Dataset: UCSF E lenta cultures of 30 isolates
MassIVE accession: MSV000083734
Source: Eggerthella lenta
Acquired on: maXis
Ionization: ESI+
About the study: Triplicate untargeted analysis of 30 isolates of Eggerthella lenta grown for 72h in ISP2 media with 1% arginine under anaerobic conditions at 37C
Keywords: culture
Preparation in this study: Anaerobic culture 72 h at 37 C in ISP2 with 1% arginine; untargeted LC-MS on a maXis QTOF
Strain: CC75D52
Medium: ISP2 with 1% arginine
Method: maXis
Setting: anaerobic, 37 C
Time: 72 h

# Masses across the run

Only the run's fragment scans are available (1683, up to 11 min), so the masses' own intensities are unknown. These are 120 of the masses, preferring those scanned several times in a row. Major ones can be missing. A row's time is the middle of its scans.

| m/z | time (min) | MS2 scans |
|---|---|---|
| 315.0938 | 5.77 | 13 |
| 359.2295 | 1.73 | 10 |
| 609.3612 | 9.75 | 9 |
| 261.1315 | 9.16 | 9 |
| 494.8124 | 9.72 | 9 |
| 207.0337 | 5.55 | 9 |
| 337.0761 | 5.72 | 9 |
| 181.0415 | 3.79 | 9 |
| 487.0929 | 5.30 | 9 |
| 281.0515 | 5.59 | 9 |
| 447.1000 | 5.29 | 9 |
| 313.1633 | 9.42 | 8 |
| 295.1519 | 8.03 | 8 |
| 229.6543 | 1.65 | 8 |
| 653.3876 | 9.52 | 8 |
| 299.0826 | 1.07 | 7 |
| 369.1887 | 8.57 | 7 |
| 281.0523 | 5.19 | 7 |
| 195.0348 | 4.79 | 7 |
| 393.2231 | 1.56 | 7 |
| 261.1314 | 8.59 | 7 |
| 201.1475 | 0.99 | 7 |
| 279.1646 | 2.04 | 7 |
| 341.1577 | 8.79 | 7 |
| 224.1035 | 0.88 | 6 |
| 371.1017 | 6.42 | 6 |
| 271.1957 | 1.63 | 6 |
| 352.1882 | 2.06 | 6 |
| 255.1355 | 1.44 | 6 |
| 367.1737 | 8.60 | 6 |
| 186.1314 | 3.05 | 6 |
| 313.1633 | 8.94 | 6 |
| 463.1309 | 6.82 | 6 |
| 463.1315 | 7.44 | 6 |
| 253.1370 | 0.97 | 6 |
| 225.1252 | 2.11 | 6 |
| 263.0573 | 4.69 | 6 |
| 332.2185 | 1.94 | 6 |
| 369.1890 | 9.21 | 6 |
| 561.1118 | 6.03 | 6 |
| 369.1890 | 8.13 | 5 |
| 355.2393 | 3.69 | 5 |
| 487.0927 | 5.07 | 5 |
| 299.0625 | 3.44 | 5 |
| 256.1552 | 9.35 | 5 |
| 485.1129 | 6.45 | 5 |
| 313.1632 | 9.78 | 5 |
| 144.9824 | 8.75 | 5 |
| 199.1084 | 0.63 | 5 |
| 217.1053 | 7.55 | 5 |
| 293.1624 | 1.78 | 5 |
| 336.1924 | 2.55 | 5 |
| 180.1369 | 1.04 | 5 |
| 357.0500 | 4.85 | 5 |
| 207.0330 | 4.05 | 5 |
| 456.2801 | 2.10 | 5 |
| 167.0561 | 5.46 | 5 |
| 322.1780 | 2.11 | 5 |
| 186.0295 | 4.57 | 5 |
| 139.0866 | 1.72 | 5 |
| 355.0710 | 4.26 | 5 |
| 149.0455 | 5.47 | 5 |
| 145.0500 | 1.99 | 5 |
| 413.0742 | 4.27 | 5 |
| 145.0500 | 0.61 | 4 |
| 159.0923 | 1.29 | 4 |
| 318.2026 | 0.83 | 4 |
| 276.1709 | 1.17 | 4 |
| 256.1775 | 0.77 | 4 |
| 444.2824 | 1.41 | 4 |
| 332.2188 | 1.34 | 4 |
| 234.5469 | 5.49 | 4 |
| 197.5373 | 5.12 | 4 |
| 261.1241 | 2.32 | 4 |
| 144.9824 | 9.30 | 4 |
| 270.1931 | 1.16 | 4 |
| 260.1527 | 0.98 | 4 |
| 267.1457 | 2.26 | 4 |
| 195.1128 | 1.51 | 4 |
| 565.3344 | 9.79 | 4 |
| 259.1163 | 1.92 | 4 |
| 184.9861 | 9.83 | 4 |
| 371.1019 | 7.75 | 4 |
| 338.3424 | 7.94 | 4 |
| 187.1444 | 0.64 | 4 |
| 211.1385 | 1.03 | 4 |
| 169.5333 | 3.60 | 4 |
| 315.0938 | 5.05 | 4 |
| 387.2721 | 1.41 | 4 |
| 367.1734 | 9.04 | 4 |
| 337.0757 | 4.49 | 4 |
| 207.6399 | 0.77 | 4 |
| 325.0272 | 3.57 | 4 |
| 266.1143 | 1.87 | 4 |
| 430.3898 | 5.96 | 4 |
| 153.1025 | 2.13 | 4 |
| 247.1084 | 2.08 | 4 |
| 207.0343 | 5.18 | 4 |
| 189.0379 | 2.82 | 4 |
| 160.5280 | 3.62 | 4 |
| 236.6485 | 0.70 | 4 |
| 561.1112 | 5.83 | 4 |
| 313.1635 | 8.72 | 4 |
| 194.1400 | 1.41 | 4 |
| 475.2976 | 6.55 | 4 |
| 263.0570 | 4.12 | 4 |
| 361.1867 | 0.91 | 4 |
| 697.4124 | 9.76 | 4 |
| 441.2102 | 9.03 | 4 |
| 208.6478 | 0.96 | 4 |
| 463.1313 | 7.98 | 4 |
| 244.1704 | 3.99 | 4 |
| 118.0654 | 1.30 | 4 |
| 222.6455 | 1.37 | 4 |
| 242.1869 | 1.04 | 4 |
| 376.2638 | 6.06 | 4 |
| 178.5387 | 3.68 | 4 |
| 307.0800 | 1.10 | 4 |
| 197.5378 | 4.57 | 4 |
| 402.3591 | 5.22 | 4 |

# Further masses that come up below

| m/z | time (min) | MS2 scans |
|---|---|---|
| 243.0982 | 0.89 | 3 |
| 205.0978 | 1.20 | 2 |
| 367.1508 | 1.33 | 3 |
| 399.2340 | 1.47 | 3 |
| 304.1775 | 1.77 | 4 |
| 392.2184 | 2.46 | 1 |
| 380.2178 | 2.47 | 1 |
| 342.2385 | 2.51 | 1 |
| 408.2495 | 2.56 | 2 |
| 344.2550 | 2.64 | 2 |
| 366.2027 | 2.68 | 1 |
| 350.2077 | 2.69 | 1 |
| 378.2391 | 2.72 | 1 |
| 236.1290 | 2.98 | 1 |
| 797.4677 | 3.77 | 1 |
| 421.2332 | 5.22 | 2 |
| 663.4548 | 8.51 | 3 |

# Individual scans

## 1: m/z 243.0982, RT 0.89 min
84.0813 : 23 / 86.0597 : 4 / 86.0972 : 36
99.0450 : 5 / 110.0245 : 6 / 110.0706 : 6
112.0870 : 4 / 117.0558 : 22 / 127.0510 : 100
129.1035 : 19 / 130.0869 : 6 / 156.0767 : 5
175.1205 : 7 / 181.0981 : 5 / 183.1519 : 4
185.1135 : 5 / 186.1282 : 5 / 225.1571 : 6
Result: [M+H]+ of C10H14N2O5; probably Thymidine, Cc1cn(C2CC(O)C(CO)O2)c(=O)[nH]c1=O or a near isomer. Estimated probability 0.72.
Annotated peaks: m/z 84.0813 C5H10N+; m/z 86.0597 C4H8NO+; m/z 86.0972 C5H12N+; m/z 99.0450 C5H7O2+; m/z 110.0245 C5H4NO2+; m/z 117.0558 C5H9O3+; m/z 127.0510 C5H7N2O2+; m/z 129.1035 C6H13N2O+; m/z 130.0869 C6H12NO2+; m/z 181.0981 C9H13N2O2+
Chance of each structure for C10H14N2O5 [M+H]+: Thymidine, Cc1cn(C2CC(O)C(CO)O2)c(=O)[nH]c1=O: 0.36; none of these: 0.64

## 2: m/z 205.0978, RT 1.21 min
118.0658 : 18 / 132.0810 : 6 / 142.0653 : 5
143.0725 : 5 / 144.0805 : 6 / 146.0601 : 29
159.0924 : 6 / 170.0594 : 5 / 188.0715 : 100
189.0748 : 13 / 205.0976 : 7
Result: Level 2: Tryptophan | C11H12N2O2 | [M+H]+ | C(N)(Cc1c[nH]c2ccccc12)C(=O)O The isomer O=C(O)CNCc1c[nH]c2ccccc12 fits about as well.
Annotated peaks: m/z 118.0658 C8H8N+; m/z 132.0810 C9H10N+; m/z 142.0653 C10H8N+; m/z 144.0805 C10H10N+; m/z 146.0601 C9H8NO+; m/z 159.0924 C10H11N2+; m/z 170.0594 C11H8NO+; m/z 188.0715 C11H10NO2+; m/z 205.0976 C11H13N2O2+ precursor

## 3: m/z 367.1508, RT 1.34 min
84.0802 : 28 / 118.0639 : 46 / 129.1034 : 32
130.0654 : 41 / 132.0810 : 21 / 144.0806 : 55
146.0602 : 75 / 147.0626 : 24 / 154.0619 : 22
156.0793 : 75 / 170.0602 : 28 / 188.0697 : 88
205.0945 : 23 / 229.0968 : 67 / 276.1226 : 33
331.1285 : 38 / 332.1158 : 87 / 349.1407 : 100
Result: [M+H]+ of C17H22N2O7; probably 1-beta-D-Glucopyranosyl-L-tryptophan, NC(Cc1cn(C2OC(CO)C(O)C(O)C2O)c2ccccc12)C(=O)O or a near isomer. Estimated probability 0.80.
Annotated peaks: m/z 84.0802 C5H10N+; m/z 129.1034 C6H13N2O+; m/z 130.0654 C9H8N+; m/z 132.0810 C9H10N+; m/z 144.0806 C10H10N+; m/z 146.0602 C9H8NO+; m/z 154.0619 C8H10O3+•; m/z 170.0602 C11H8NO+; m/z 229.0968 C13H13N2O2+; m/z 276.1226 C15H18NO4+; m/z 331.1285 C17H19N2O5+; m/z 349.1407 C17H21N2O6+

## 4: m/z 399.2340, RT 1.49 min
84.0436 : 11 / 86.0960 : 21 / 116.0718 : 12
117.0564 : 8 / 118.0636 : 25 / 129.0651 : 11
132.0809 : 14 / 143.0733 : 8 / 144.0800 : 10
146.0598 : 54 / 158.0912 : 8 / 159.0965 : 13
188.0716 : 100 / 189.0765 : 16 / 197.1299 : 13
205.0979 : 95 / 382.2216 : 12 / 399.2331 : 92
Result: Tentatively Pyroglutamylisoleucylarginine, CCC(C)C(NC(=O)C1CCC(=O)N1)C(=O)NC(CCCN=C(N)N)C(=O)O or a related isomer (C17H30N6O5, [M+H]+). Estimated probability 0.64.
Annotated peaks: m/z 84.0436 C4H6NO+; m/z 86.0960 C5H12N+; m/z 116.0718 C5H10NO2+; m/z 132.0809 C9H10N+; m/z 146.0598 C9H8NO+; m/z 188.0716 C11H10NO2+; m/z 197.1299 C10H17N2O2+; m/z 205.0979 C11H13N2O2+; m/z 399.2331 C17H31N6O5+ precursor

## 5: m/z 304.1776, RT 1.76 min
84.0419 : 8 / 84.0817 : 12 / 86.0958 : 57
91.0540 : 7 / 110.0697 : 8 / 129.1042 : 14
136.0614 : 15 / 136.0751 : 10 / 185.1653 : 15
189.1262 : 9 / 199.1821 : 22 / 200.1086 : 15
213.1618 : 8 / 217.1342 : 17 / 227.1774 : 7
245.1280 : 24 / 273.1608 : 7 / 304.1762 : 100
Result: [M+H]+ of C15H21N5O2; probably N=C(N)NCCCC1NC(=O)C(Cc2ccccc2)NC1=O or a near isomer. This scan alone may not settle the call. Estimated probability 0.71.
Annotated peaks: m/z 84.0817 C5H10N+; m/z 86.0958 C5H12N+; m/z 91.0540 C7H7+; m/z 136.0614 C5H6N5+; m/z 136.0751 C8H10NO+; m/z 189.1262 C11H15N3+•; m/z 200.1086 C13H14NO+; m/z 217.1342 C13H17N2O+; m/z 245.1280 C14H17N2O2+; m/z 304.1762 C15H22N5O2+ precursor

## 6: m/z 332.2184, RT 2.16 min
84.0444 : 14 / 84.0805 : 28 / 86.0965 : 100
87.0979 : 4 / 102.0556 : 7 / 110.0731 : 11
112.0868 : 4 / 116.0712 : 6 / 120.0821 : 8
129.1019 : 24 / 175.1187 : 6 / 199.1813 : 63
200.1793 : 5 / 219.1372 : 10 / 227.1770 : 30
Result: Likely formula C15H29N3O5 ([M+H]+, ion C15H30N3O5+). Estimated probability 0.98.
Annotated peaks: m/z 84.0444 C4H6NO+; m/z 84.0805 C5H10N+; m/z 86.0965 C5H12N+; m/z 102.0556 C4H8NO2+; m/z 112.0868 C5H10N3+; m/z 116.0712 C5H10NO2+; m/z 129.1019 C6H13N2O+; m/z 199.1813 C11H23N2O+; m/z 227.1770 C12H23N2O2+

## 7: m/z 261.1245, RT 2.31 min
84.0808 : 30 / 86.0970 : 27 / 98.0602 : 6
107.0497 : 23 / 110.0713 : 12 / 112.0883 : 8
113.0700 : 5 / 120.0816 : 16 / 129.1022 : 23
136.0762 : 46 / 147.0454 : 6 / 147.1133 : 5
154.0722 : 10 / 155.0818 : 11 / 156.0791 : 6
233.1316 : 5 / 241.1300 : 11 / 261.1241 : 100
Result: Tentatively cyclo(tyrosyl-prolyl), O=C1NC(Cc2ccc(O)cc2)C(=O)N2CCCC12 or a related isomer (C14H16N2O3, [M+H]+). Estimated probability 0.67.
Annotated peaks: m/z 84.0808 C5H10N+; m/z 86.0970 C5H12N+; m/z 98.0602 C5H8NO+; m/z 107.0497 C7H7O+; m/z 120.0816 C8H10N+; m/z 129.1022 C6H13N2O+; m/z 136.0762 C8H10NO+; m/z 155.0818 C7H11N2O2+; m/z 261.1241 C14H17N2O3+ precursor

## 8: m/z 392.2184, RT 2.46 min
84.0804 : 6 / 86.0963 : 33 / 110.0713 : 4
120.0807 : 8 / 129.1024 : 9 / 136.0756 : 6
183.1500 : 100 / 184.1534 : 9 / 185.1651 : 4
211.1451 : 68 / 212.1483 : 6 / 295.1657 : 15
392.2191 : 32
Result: Tentatively Pro-Leu-Tyr, CC(C)CC(NC(=O)C1CCCN1)C(=O)NC(Cc1ccc(O)cc1)C(=O)O or a related isomer (C20H29N3O5, [M+H]+). Estimated probability 0.51.
Annotated peaks: m/z 84.0804 C5H10N+; m/z 86.0963 C5H12N+; m/z 110.0713 C5H8N3+; m/z 120.0807 C8H10N+; m/z 129.1024 C6H13N2O+; m/z 136.0756 C8H10NO+; m/z 183.1500 C10H19N2O+; m/z 185.1651 C10H21N2O+; m/z 211.1451 C11H19N2O2+; m/z 295.1657 C15H23N2O4+; m/z 392.2191 C20H30N3O5+ precursor
Chance of each structure for C20H29N3O5 [M+H]+: Pro-Leu-Tyr, CC(C)CC(NC(=O)C1CCCN1)C(=O)NC(Cc1ccc(O)cc1)C(=O)O: 0.13; Pro-Ile-Tyr, CCC(C)C(NC(=O)C1CCCN1)C(=O)NC(Cc1ccc(O)cc1)C(=O)O: 0.07; none of these: 0.80

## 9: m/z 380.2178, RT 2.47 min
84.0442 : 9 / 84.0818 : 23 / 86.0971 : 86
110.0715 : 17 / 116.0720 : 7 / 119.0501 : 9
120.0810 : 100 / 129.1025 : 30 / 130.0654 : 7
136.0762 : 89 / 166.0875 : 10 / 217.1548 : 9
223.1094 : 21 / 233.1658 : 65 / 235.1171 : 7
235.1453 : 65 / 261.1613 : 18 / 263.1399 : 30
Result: Tentatively Leu-Phe-Thr, CC(C)CC(N)C(=O)NC(Cc1ccccc1)C(=O)NC(C(=O)O)C(C)O or a related isomer (C19H29N3O5, [M+H]+). Estimated probability 0.52.
Annotated peaks: m/z 84.0442 C4H6NO+; m/z 84.0818 C5H10N+; m/z 86.0971 C5H12N+; m/z 110.0715 C5H8N3+; m/z 119.0501 C8H7O+; m/z 120.0810 C8H10N+; m/z 129.1025 C6H13N2O+; m/z 130.0654 C9H8N+; m/z 136.0762 C8H10NO+; m/z 166.0875 C9H12NO2+; m/z 217.1548 C10H21N2O3+; m/z 223.1094 C11H15N2O3+; m/z 233.1658 C14H21N2O+; m/z 235.1453 C13H19N2O2+; m/z 261.1613 C15H21N2O2+; m/z 263.1399 C14H19N2O3+
Chance of each structure for C19H29N3O5 [M+H]+: Leu-Phe-Thr, CC(C)CC(N)C(=O)NC(Cc1ccccc1)C(=O)NC(C(=O)O)C(C)O: 0.10; none of these: 0.90

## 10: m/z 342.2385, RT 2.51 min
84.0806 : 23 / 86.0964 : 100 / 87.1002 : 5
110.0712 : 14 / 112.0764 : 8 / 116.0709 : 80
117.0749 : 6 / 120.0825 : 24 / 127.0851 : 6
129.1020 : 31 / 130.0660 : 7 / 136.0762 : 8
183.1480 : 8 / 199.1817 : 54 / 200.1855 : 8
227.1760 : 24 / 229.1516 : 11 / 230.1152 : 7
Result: Tentatively diprotin A, CCC(C)C(N)C(=O)N1CCCC1C(=O)NC(C(=O)O)C(C)CC or a related isomer (C17H31N3O4, [M+H]+). This scan alone may not settle the call. Estimated probability 0.52.
Annotated peaks: m/z 84.0806 C5H10N+; m/z 86.0964 C5H12N+; m/z 110.0712 C5H8N3+; m/z 112.0764 C6H10NO+; m/z 116.0709 C5H10NO2+; m/z 129.1020 C6H13N2O+; m/z 130.0660 C9H8N+; m/z 136.0762 C8H10NO+; m/z 199.1817 C11H23N2O+; m/z 227.1760 C12H23N2O2+; m/z 230.1152 C9H16N3O4+
Chance of each structure for C17H31N3O4 [M+H]+: diprotin A, CCC(C)C(N)C(=O)N1CCCC1C(=O)NC(C(=O)O)C(C)CC: 0.13; none of these: 0.87

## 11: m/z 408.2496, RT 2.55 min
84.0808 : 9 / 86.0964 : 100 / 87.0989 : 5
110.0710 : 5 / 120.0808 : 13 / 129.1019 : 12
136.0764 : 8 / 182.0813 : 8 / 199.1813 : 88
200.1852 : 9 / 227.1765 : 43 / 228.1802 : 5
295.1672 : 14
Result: [M+H]+ of C21H33N3O5; probably Leu-Leu-Tyr, CC(C)CC(N)C(=O)NC(CC(C)C)C(=O)NC(Cc1ccc(O)cc1)C(=O)O or a near isomer. Estimated probability 0.88.
Annotated peaks: m/z 84.0808 C5H10N+; m/z 86.0964 C5H12N+; m/z 110.0710 C5H8N3+; m/z 120.0808 C8H10N+; m/z 129.1019 C6H13N2O+; m/z 136.0764 C8H10NO+; m/z 182.0813 C9H12NO3+; m/z 199.1813 C11H23N2O+; m/z 227.1765 C12H23N2O2+; m/z 295.1672 C15H23N2O4+
Chance of each structure for C21H33N3O5 [M+H]+: Leu-Leu-Tyr, CC(C)CC(N)C(=O)NC(CC(C)C)C(=O)NC(Cc1ccc(O)cc1)C(=O)O: 0.07; Leu-Ile-Tyr, CCC(C)C(NC(=O)C(N)CC(C)C)C(=O)NC(Cc1ccc(O)cc1)C(=O)O: 0.05; Ile-Leu-Tyr, CCC(C)C(N)C(=O)NC(CC(C)C)C(=O)NC(Cc1ccc(O)cc1)C(=O)O: 0.03; none of these: 0.85

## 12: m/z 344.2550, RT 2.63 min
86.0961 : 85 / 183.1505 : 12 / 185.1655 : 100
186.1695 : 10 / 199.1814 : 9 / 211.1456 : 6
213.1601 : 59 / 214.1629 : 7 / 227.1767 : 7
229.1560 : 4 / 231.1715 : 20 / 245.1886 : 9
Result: Tentatively Val-Leu-Ile, CCC(C)C(NC(=O)C(CC(C)C)NC(=O)C(N)C(C)C)C(=O)O or a related isomer (C17H33N3O4, [M+H]+). Estimated probability 0.51.
Annotated peaks: m/z 86.0961 C5H12N+; m/z 183.1505 C10H19N2O+; m/z 185.1655 C10H21N2O+; m/z 199.1814 C11H23N2O+; m/z 211.1456 C11H19N2O2+; m/z 213.1601 C11H21N2O2+; m/z 227.1767 C12H23N2O2+; m/z 229.1560 C11H21N2O3+; m/z 231.1715 C11H23N2O3+

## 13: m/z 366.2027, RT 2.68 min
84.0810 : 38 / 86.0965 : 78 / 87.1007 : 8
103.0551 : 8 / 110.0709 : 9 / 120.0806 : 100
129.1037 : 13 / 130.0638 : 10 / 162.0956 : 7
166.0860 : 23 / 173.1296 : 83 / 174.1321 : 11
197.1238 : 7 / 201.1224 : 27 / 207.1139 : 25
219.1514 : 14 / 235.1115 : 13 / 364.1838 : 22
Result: Tentatively Leu-Ser-Phe, CC(C)CC(N)C(=O)NC(CO)C(=O)NC(Cc1ccccc1)C(=O)O or a related isomer (C18H27N3O5, [M+H]+). Estimated probability 0.52.
Annotated peaks: m/z 84.0810 C5H10N+; m/z 86.0965 C5H12N+; m/z 103.0551 C8H7+; m/z 110.0709 C5H8N3+; m/z 120.0806 C8H10N+; m/z 166.0860 C9H12NO2+; m/z 173.1296 C8H17N2O2+; m/z 207.1139 C11H15N2O2+; m/z 235.1115 C17H15O+

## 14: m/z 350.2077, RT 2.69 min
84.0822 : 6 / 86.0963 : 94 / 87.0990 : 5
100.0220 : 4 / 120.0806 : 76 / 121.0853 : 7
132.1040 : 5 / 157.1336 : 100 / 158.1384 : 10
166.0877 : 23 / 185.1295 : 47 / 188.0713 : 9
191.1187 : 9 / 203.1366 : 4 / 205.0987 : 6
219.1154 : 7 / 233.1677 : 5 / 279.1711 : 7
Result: Tentatively Ala-Leu-Phe, CC(C)CC(NC(=O)C(C)N)C(=O)NC(Cc1ccccc1)C(=O)O or a related isomer (C18H27N3O4, [M+H]+). Estimated probability 0.53.
Annotated peaks: m/z 86.0963 C5H12N+; m/z 120.0806 C8H10N+; m/z 157.1336 C8H17N2O+; m/z 185.1295 C9H17N2O2+; m/z 188.0713 C11H10NO2+; m/z 191.1187 C11H15N2O+; m/z 205.0987 C11H13N2O2+; m/z 279.1711 C15H23N2O3+
Chance of each structure for C18H27N3O4 [M+H]+: Ala-Leu-Phe, CC(C)CC(NC(=O)C(C)N)C(=O)NC(Cc1ccccc1)C(=O)O: 0.40; Ala-Ile-Phe, CCC(C)C(NC(=O)C(C)N)C(=O)NC(Cc1ccccc1)C(=O)O: 0.04; Ala-Phe-Leu, CC(C)CC(NC(=O)C(Cc1ccccc1)NC(=O)C(C)N)C(=O)O: 0.03; none of these: 0.53

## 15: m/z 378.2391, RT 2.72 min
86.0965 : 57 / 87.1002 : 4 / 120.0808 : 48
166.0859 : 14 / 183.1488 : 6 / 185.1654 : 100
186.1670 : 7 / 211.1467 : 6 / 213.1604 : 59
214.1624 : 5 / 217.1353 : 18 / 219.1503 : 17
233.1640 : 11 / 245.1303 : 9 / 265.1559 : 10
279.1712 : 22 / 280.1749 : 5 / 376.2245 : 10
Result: Tentatively Val-Leu-Phe, CC(C)CC(NC(=O)C(N)C(C)C)C(=O)NC(Cc1ccccc1)C(=O)O or a related isomer (C20H31N3O4, [M+H]+). Estimated probability 0.51.
Annotated peaks: m/z 86.0965 C5H12N+; m/z 120.0808 C8H10N+; m/z 166.0859 C9H12NO2+; m/z 183.1488 C10H19N2O+; m/z 185.1654 C10H21N2O+; m/z 213.1604 C11H21N2O2+; m/z 217.1353 C13H17N2O+; m/z 219.1503 C13H19N2O+; m/z 233.1640 C14H21N2O+; m/z 245.1303 C14H17N2O2+; m/z 265.1559 C14H21N2O3+; m/z 279.1712 C15H23N2O3+

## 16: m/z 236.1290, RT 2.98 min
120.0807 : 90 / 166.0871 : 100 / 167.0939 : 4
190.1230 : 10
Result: Level 3: C13H17NO3 | [M+H]+ | Phe-C4:0 or isomer | CCCC(=O)NC(Cc1ccccc1)C(=O)O.
Annotated peaks: m/z 120.0807 C8H10N+; m/z 166.0871 C9H12NO2+; m/z 190.1230 C12H16NO+

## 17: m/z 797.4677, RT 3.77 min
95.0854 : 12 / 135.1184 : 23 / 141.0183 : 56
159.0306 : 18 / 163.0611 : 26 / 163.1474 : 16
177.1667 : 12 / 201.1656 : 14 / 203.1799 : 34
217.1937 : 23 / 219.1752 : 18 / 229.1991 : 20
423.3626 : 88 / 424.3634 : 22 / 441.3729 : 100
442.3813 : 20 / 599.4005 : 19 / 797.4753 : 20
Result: Tentatively Soyasaponin III, CC1(C)CC(O)C2(C)CCC3(C)C(=CCC4C5(C)CCC(OC6OC(C(=O)O)C(O)C(O)C6OC6OC(CO)C(O)C(O)C6O)C(C)(CO)C5CCC43C)C2C1 or a related isomer (C42H68O14, [M+H]+). Estimated probability 0.66.
Annotated peaks: m/z 95.0854 C7H11+; m/z 141.0183 C6H5O4+; m/z 163.0611 C6H11O5+; m/z 163.1474 C12H19+; m/z 203.1799 C15H23+; m/z 219.1752 C15H23O+; m/z 423.3626 C30H47O+; m/z 441.3729 C30H49O2+; m/z 442.3813 C30H50O2+•; m/z 599.4005 C29H59O12+; m/z 797.4753 C42H69O14+ precursor

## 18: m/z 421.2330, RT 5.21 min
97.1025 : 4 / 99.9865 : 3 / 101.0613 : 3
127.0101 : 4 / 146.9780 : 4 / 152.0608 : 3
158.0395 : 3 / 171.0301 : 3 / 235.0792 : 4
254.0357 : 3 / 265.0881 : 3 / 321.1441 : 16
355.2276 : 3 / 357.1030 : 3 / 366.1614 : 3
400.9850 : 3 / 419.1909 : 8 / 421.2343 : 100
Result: Tentatively Tri(butoxyethyl)phosphate, CCCCOCCOP(=O)(OCCOCCCC)OCCOCCCC (C18H39O7P, [M+Na]+).

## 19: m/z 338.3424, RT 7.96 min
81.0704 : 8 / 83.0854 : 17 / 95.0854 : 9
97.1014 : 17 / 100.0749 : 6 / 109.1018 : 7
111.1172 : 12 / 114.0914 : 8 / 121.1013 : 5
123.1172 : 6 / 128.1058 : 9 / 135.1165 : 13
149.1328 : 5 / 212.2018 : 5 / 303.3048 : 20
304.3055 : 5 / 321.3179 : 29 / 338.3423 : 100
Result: Lipid FA 22:1 amide (C22H43NO, [M+H]+), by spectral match.
Annotated peaks: m/z 81.0704 C6H9+; m/z 83.0854 C6H11+; m/z 95.0854 C7H11+; m/z 97.1014 C7H13+; m/z 100.0749 C5H10NO+; m/z 109.1018 C8H13+; m/z 111.1172 C8H15+; m/z 114.0914 C6H12NO+; m/z 121.1013 C9H13+; m/z 123.1172 C9H15+; m/z 135.1165 C10H15+; m/z 149.1328 C11H17+; m/z 212.2018 C13H26NO+; m/z 303.3048 C22H39+; m/z 321.3179 C22H41O+; m/z 338.3423 C22H44NO+ precursor

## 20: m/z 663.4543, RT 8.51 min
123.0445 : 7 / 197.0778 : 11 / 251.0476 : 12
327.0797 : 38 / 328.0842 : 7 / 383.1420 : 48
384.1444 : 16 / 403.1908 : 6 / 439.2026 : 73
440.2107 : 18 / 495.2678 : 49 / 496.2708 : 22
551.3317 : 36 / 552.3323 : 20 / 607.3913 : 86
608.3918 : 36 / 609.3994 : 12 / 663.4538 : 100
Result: [M+H]+ of C42H63O4P. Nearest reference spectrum Tris(2,4-di-tert-butylphenyl)phosphate, CC(C)(C)c1ccc(OP(=O)(Oc2ccc(C(C)(C)C)cc2C(C)(C)C)Oc2ccc(C(C)(C)C)cc2C(C)(C)C)c(C(C)(C)C)c1; the fit is partial, so an isomer is as likely.
Annotated peaks: m/z 383.1420 C22H24O4P+; m/z 439.2026 C26H32O4P+; m/z 440.2107 C26H33O4P+•; m/z 495.2678 C30H40O4P+; m/z 551.3317 C34H48O4P+; m/z 607.3913 C38H56O4P+; m/z 663.4538 C42H64O4P+ precursor

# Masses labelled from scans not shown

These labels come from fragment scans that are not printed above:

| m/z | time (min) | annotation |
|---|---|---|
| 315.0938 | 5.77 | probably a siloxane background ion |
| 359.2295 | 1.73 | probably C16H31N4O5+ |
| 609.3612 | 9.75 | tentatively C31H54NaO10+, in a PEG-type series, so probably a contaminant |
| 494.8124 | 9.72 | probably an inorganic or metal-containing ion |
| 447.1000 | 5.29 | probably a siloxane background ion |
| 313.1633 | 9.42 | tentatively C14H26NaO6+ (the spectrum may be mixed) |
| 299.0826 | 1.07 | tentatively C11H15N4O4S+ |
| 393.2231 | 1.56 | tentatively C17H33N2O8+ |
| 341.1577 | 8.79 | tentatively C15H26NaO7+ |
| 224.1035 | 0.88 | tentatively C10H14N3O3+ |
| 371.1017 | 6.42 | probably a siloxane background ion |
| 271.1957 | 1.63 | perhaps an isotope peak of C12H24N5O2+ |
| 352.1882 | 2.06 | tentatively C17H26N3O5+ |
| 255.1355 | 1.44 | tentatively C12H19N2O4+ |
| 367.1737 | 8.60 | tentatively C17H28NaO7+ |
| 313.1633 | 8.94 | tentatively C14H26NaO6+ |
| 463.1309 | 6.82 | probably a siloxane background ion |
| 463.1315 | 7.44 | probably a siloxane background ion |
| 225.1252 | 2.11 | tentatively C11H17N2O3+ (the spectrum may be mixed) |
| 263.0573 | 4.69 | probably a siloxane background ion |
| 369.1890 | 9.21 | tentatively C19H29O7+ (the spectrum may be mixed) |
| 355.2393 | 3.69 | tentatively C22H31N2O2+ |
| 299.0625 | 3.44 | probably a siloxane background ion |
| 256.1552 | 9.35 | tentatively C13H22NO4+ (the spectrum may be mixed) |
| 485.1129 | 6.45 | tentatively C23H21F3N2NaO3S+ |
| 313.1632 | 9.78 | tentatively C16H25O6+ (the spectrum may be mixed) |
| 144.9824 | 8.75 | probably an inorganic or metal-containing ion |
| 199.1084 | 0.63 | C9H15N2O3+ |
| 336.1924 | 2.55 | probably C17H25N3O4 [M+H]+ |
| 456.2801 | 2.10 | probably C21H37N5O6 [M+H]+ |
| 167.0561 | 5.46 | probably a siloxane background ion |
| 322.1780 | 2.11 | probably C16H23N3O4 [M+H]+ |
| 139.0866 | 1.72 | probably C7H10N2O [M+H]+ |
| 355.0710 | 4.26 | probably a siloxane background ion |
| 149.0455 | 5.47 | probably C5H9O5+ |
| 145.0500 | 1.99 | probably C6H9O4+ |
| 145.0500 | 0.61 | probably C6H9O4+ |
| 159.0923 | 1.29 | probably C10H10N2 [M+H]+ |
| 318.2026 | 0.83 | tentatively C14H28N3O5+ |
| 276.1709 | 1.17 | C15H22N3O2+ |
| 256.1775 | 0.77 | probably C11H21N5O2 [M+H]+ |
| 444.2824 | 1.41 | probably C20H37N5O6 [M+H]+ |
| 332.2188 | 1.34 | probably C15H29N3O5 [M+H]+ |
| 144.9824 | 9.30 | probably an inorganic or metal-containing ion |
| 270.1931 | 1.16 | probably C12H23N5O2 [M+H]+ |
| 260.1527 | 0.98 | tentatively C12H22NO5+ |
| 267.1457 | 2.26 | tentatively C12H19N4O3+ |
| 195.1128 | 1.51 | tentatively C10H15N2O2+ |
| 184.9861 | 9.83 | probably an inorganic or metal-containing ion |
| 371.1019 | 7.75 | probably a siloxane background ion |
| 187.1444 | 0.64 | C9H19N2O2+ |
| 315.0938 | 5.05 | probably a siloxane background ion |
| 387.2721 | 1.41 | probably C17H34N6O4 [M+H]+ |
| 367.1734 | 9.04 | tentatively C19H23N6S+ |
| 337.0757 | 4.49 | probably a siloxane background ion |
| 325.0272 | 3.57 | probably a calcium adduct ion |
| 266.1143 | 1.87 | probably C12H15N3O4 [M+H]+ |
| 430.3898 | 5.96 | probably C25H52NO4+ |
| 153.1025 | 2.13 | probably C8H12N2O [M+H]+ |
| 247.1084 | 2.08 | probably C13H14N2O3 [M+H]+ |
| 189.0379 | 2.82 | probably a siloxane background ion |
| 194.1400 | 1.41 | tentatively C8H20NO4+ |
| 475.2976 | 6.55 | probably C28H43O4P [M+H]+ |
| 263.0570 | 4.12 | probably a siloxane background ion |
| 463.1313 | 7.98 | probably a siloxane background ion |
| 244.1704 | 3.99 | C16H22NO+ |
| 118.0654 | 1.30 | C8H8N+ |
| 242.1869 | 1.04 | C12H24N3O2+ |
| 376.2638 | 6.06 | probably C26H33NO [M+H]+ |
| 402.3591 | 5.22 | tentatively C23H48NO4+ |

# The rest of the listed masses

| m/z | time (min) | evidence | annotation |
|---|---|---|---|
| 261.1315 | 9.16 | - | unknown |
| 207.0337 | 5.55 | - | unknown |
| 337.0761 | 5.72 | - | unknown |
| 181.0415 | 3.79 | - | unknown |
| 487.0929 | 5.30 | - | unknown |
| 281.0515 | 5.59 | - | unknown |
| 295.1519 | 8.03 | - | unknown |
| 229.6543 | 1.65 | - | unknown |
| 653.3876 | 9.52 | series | probably a PEG-type polymer or detergent, in a series with steps of C2H4O |
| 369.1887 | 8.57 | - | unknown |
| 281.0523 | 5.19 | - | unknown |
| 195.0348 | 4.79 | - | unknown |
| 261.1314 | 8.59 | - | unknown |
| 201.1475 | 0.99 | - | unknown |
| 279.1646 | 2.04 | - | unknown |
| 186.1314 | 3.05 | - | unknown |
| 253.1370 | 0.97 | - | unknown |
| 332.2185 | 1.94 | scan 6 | probably C15H29N3O5 [M+H]+ |
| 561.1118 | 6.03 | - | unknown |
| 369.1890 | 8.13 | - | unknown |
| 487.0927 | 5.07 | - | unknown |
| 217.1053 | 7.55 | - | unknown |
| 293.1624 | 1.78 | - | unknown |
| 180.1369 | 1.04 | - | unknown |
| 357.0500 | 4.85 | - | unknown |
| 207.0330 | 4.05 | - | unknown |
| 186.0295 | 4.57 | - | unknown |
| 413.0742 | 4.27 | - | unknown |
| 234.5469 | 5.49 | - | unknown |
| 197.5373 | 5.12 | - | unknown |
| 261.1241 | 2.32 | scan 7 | tentatively cyclo(tyrosyl-prolyl) or an isomer, C14H16N2O3 [M+H]+ |
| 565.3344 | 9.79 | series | probably a PEG-type polymer or detergent, in a series with steps of C2H4O |
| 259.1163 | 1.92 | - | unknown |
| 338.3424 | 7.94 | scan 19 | putatively FA 22:1 amide, C22H43NO [M+H]+, usually a lab contaminant |
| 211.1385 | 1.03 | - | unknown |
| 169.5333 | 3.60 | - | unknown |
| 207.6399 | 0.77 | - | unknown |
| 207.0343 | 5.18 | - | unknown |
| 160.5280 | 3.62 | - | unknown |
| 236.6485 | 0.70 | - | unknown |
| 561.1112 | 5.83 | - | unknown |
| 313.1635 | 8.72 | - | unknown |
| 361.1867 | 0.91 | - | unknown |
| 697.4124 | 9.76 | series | probably a PEG-type polymer or detergent, in a series with steps of C2H4O |
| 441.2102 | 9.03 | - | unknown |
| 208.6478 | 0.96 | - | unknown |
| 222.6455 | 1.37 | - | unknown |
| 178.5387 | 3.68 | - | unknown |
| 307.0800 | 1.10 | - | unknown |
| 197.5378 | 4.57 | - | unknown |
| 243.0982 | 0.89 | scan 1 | likely Thymidine or an isomer, C10H14N2O5 [M+H]+ |
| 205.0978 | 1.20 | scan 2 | putatively Tryptophan or an isomer, C11H12N2O2 [M+H]+ |
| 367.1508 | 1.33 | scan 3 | likely 1-beta-D-Glucopyranosyl-L-tryptophan or an isomer, C17H22N2O7 [M+H]+ |
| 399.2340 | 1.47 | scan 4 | tentatively Pyroglutamylisoleucylarginine or an isomer, C17H30N6O5 [M+H]+ |
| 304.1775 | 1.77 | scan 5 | likely N=C(N)NCCCC1NC(=O)C(Cc2ccccc2)NC1=O or an isomer, C15H21N5O2 [M+H]+ |
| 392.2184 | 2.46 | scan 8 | tentatively Pro-Leu-Tyr or an isomer, C20H29N3O5 [M+H]+ |
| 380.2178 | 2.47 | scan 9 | tentatively Leu-Phe-Thr or an isomer, C19H29N3O5 [M+H]+ |
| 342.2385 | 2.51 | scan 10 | tentatively diprotin A or an isomer, C17H31N3O4 [M+H]+ |
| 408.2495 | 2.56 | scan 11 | likely Leu-Leu-Tyr or an isomer, C21H33N3O5 [M+H]+ |
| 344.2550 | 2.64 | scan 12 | tentatively Val-Leu-Ile or an isomer, C17H33N3O4 [M+H]+ |
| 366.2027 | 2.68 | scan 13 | tentatively Leu-Ser-Phe or an isomer, C18H27N3O5 [M+H]+ |
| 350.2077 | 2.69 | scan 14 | tentatively Ala-Leu-Phe or an isomer, C18H27N3O4 [M+H]+ |
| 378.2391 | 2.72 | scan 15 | tentatively Val-Leu-Phe or an isomer, C20H31N3O4 [M+H]+ |
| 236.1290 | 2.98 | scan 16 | tentatively Phe-C4:0 or an isomer, C13H17NO3 [M+H]+ |
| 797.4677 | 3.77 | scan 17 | tentatively Soyasaponin III or an isomer, C42H68O14 [M+H]+ |
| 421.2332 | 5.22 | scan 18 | tentatively Tri(butoxyethyl)phosphate, C18H39O7P [M+Na]+, usually a lab contaminant |
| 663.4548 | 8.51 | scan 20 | tentatively Tris(2,4-di-tert-butylphenyl)phosphate or an isomer, C42H63O4P [M+H]+, usually a lab contaminant |

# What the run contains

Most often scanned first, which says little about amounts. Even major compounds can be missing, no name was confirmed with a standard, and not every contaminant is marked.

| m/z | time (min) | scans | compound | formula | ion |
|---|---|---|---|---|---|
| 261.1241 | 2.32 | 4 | tentatively cyclo(tyrosyl-prolyl) or an isomer | C14H16N2O3 | [M+H]+ |
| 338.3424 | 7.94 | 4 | putatively FA 22:1 amide, usually a lab contaminant | C22H43NO | [M+H]+ |
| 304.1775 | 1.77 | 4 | likely N=C(N)NCCCC1NC(=O)C(Cc2ccccc2)NC1=O or an isomer | C15H21N5O2 | [M+H]+ |
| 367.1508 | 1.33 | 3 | likely 1-beta-D-Glucopyranosyl-L-tryptophan or an isomer | C17H22N2O7 | [M+H]+ |
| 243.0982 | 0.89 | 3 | likely Thymidine or an isomer | C10H14N2O5 | [M+H]+ |
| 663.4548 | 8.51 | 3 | tentatively Tris(2,4-di-tert-butylphenyl)phosphate or an isomer, usually a lab contaminant | C42H63O4P | [M+H]+ |
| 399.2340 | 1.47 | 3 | tentatively Pyroglutamylisoleucylarginine or an isomer | C17H30N6O5 | [M+H]+ |
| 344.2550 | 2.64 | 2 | tentatively Val-Leu-Ile or an isomer | C17H33N3O4 | [M+H]+ |
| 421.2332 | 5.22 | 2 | tentatively Tri(butoxyethyl)phosphate, usually a lab contaminant | C18H39O7P | [M+Na]+ |
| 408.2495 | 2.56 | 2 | likely Leu-Leu-Tyr or an isomer | C21H33N3O5 | [M+H]+ |
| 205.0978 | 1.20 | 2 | putatively Tryptophan or an isomer | C11H12N2O2 | [M+H]+ |
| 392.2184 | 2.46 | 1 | tentatively Pro-Leu-Tyr or an isomer | C20H29N3O5 | [M+H]+ |
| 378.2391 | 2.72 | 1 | tentatively Val-Leu-Phe or an isomer | C20H31N3O4 | [M+H]+ |
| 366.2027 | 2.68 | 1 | tentatively Leu-Ser-Phe or an isomer | C18H27N3O5 | [M+H]+ |
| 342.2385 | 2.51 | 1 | tentatively diprotin A or an isomer | C17H31N3O4 | [M+H]+ |
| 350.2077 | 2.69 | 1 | tentatively Ala-Leu-Phe or an isomer | C18H27N3O4 | [M+H]+ |
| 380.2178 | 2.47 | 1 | tentatively Leu-Phe-Thr or an isomer | C19H29N3O5 | [M+H]+ |
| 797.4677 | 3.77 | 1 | tentatively Soyasaponin III or an isomer | C42H68O14 | [M+H]+ |
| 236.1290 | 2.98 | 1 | tentatively Phe-C4:0 or an isomer | C13H17NO3 | [M+H]+ |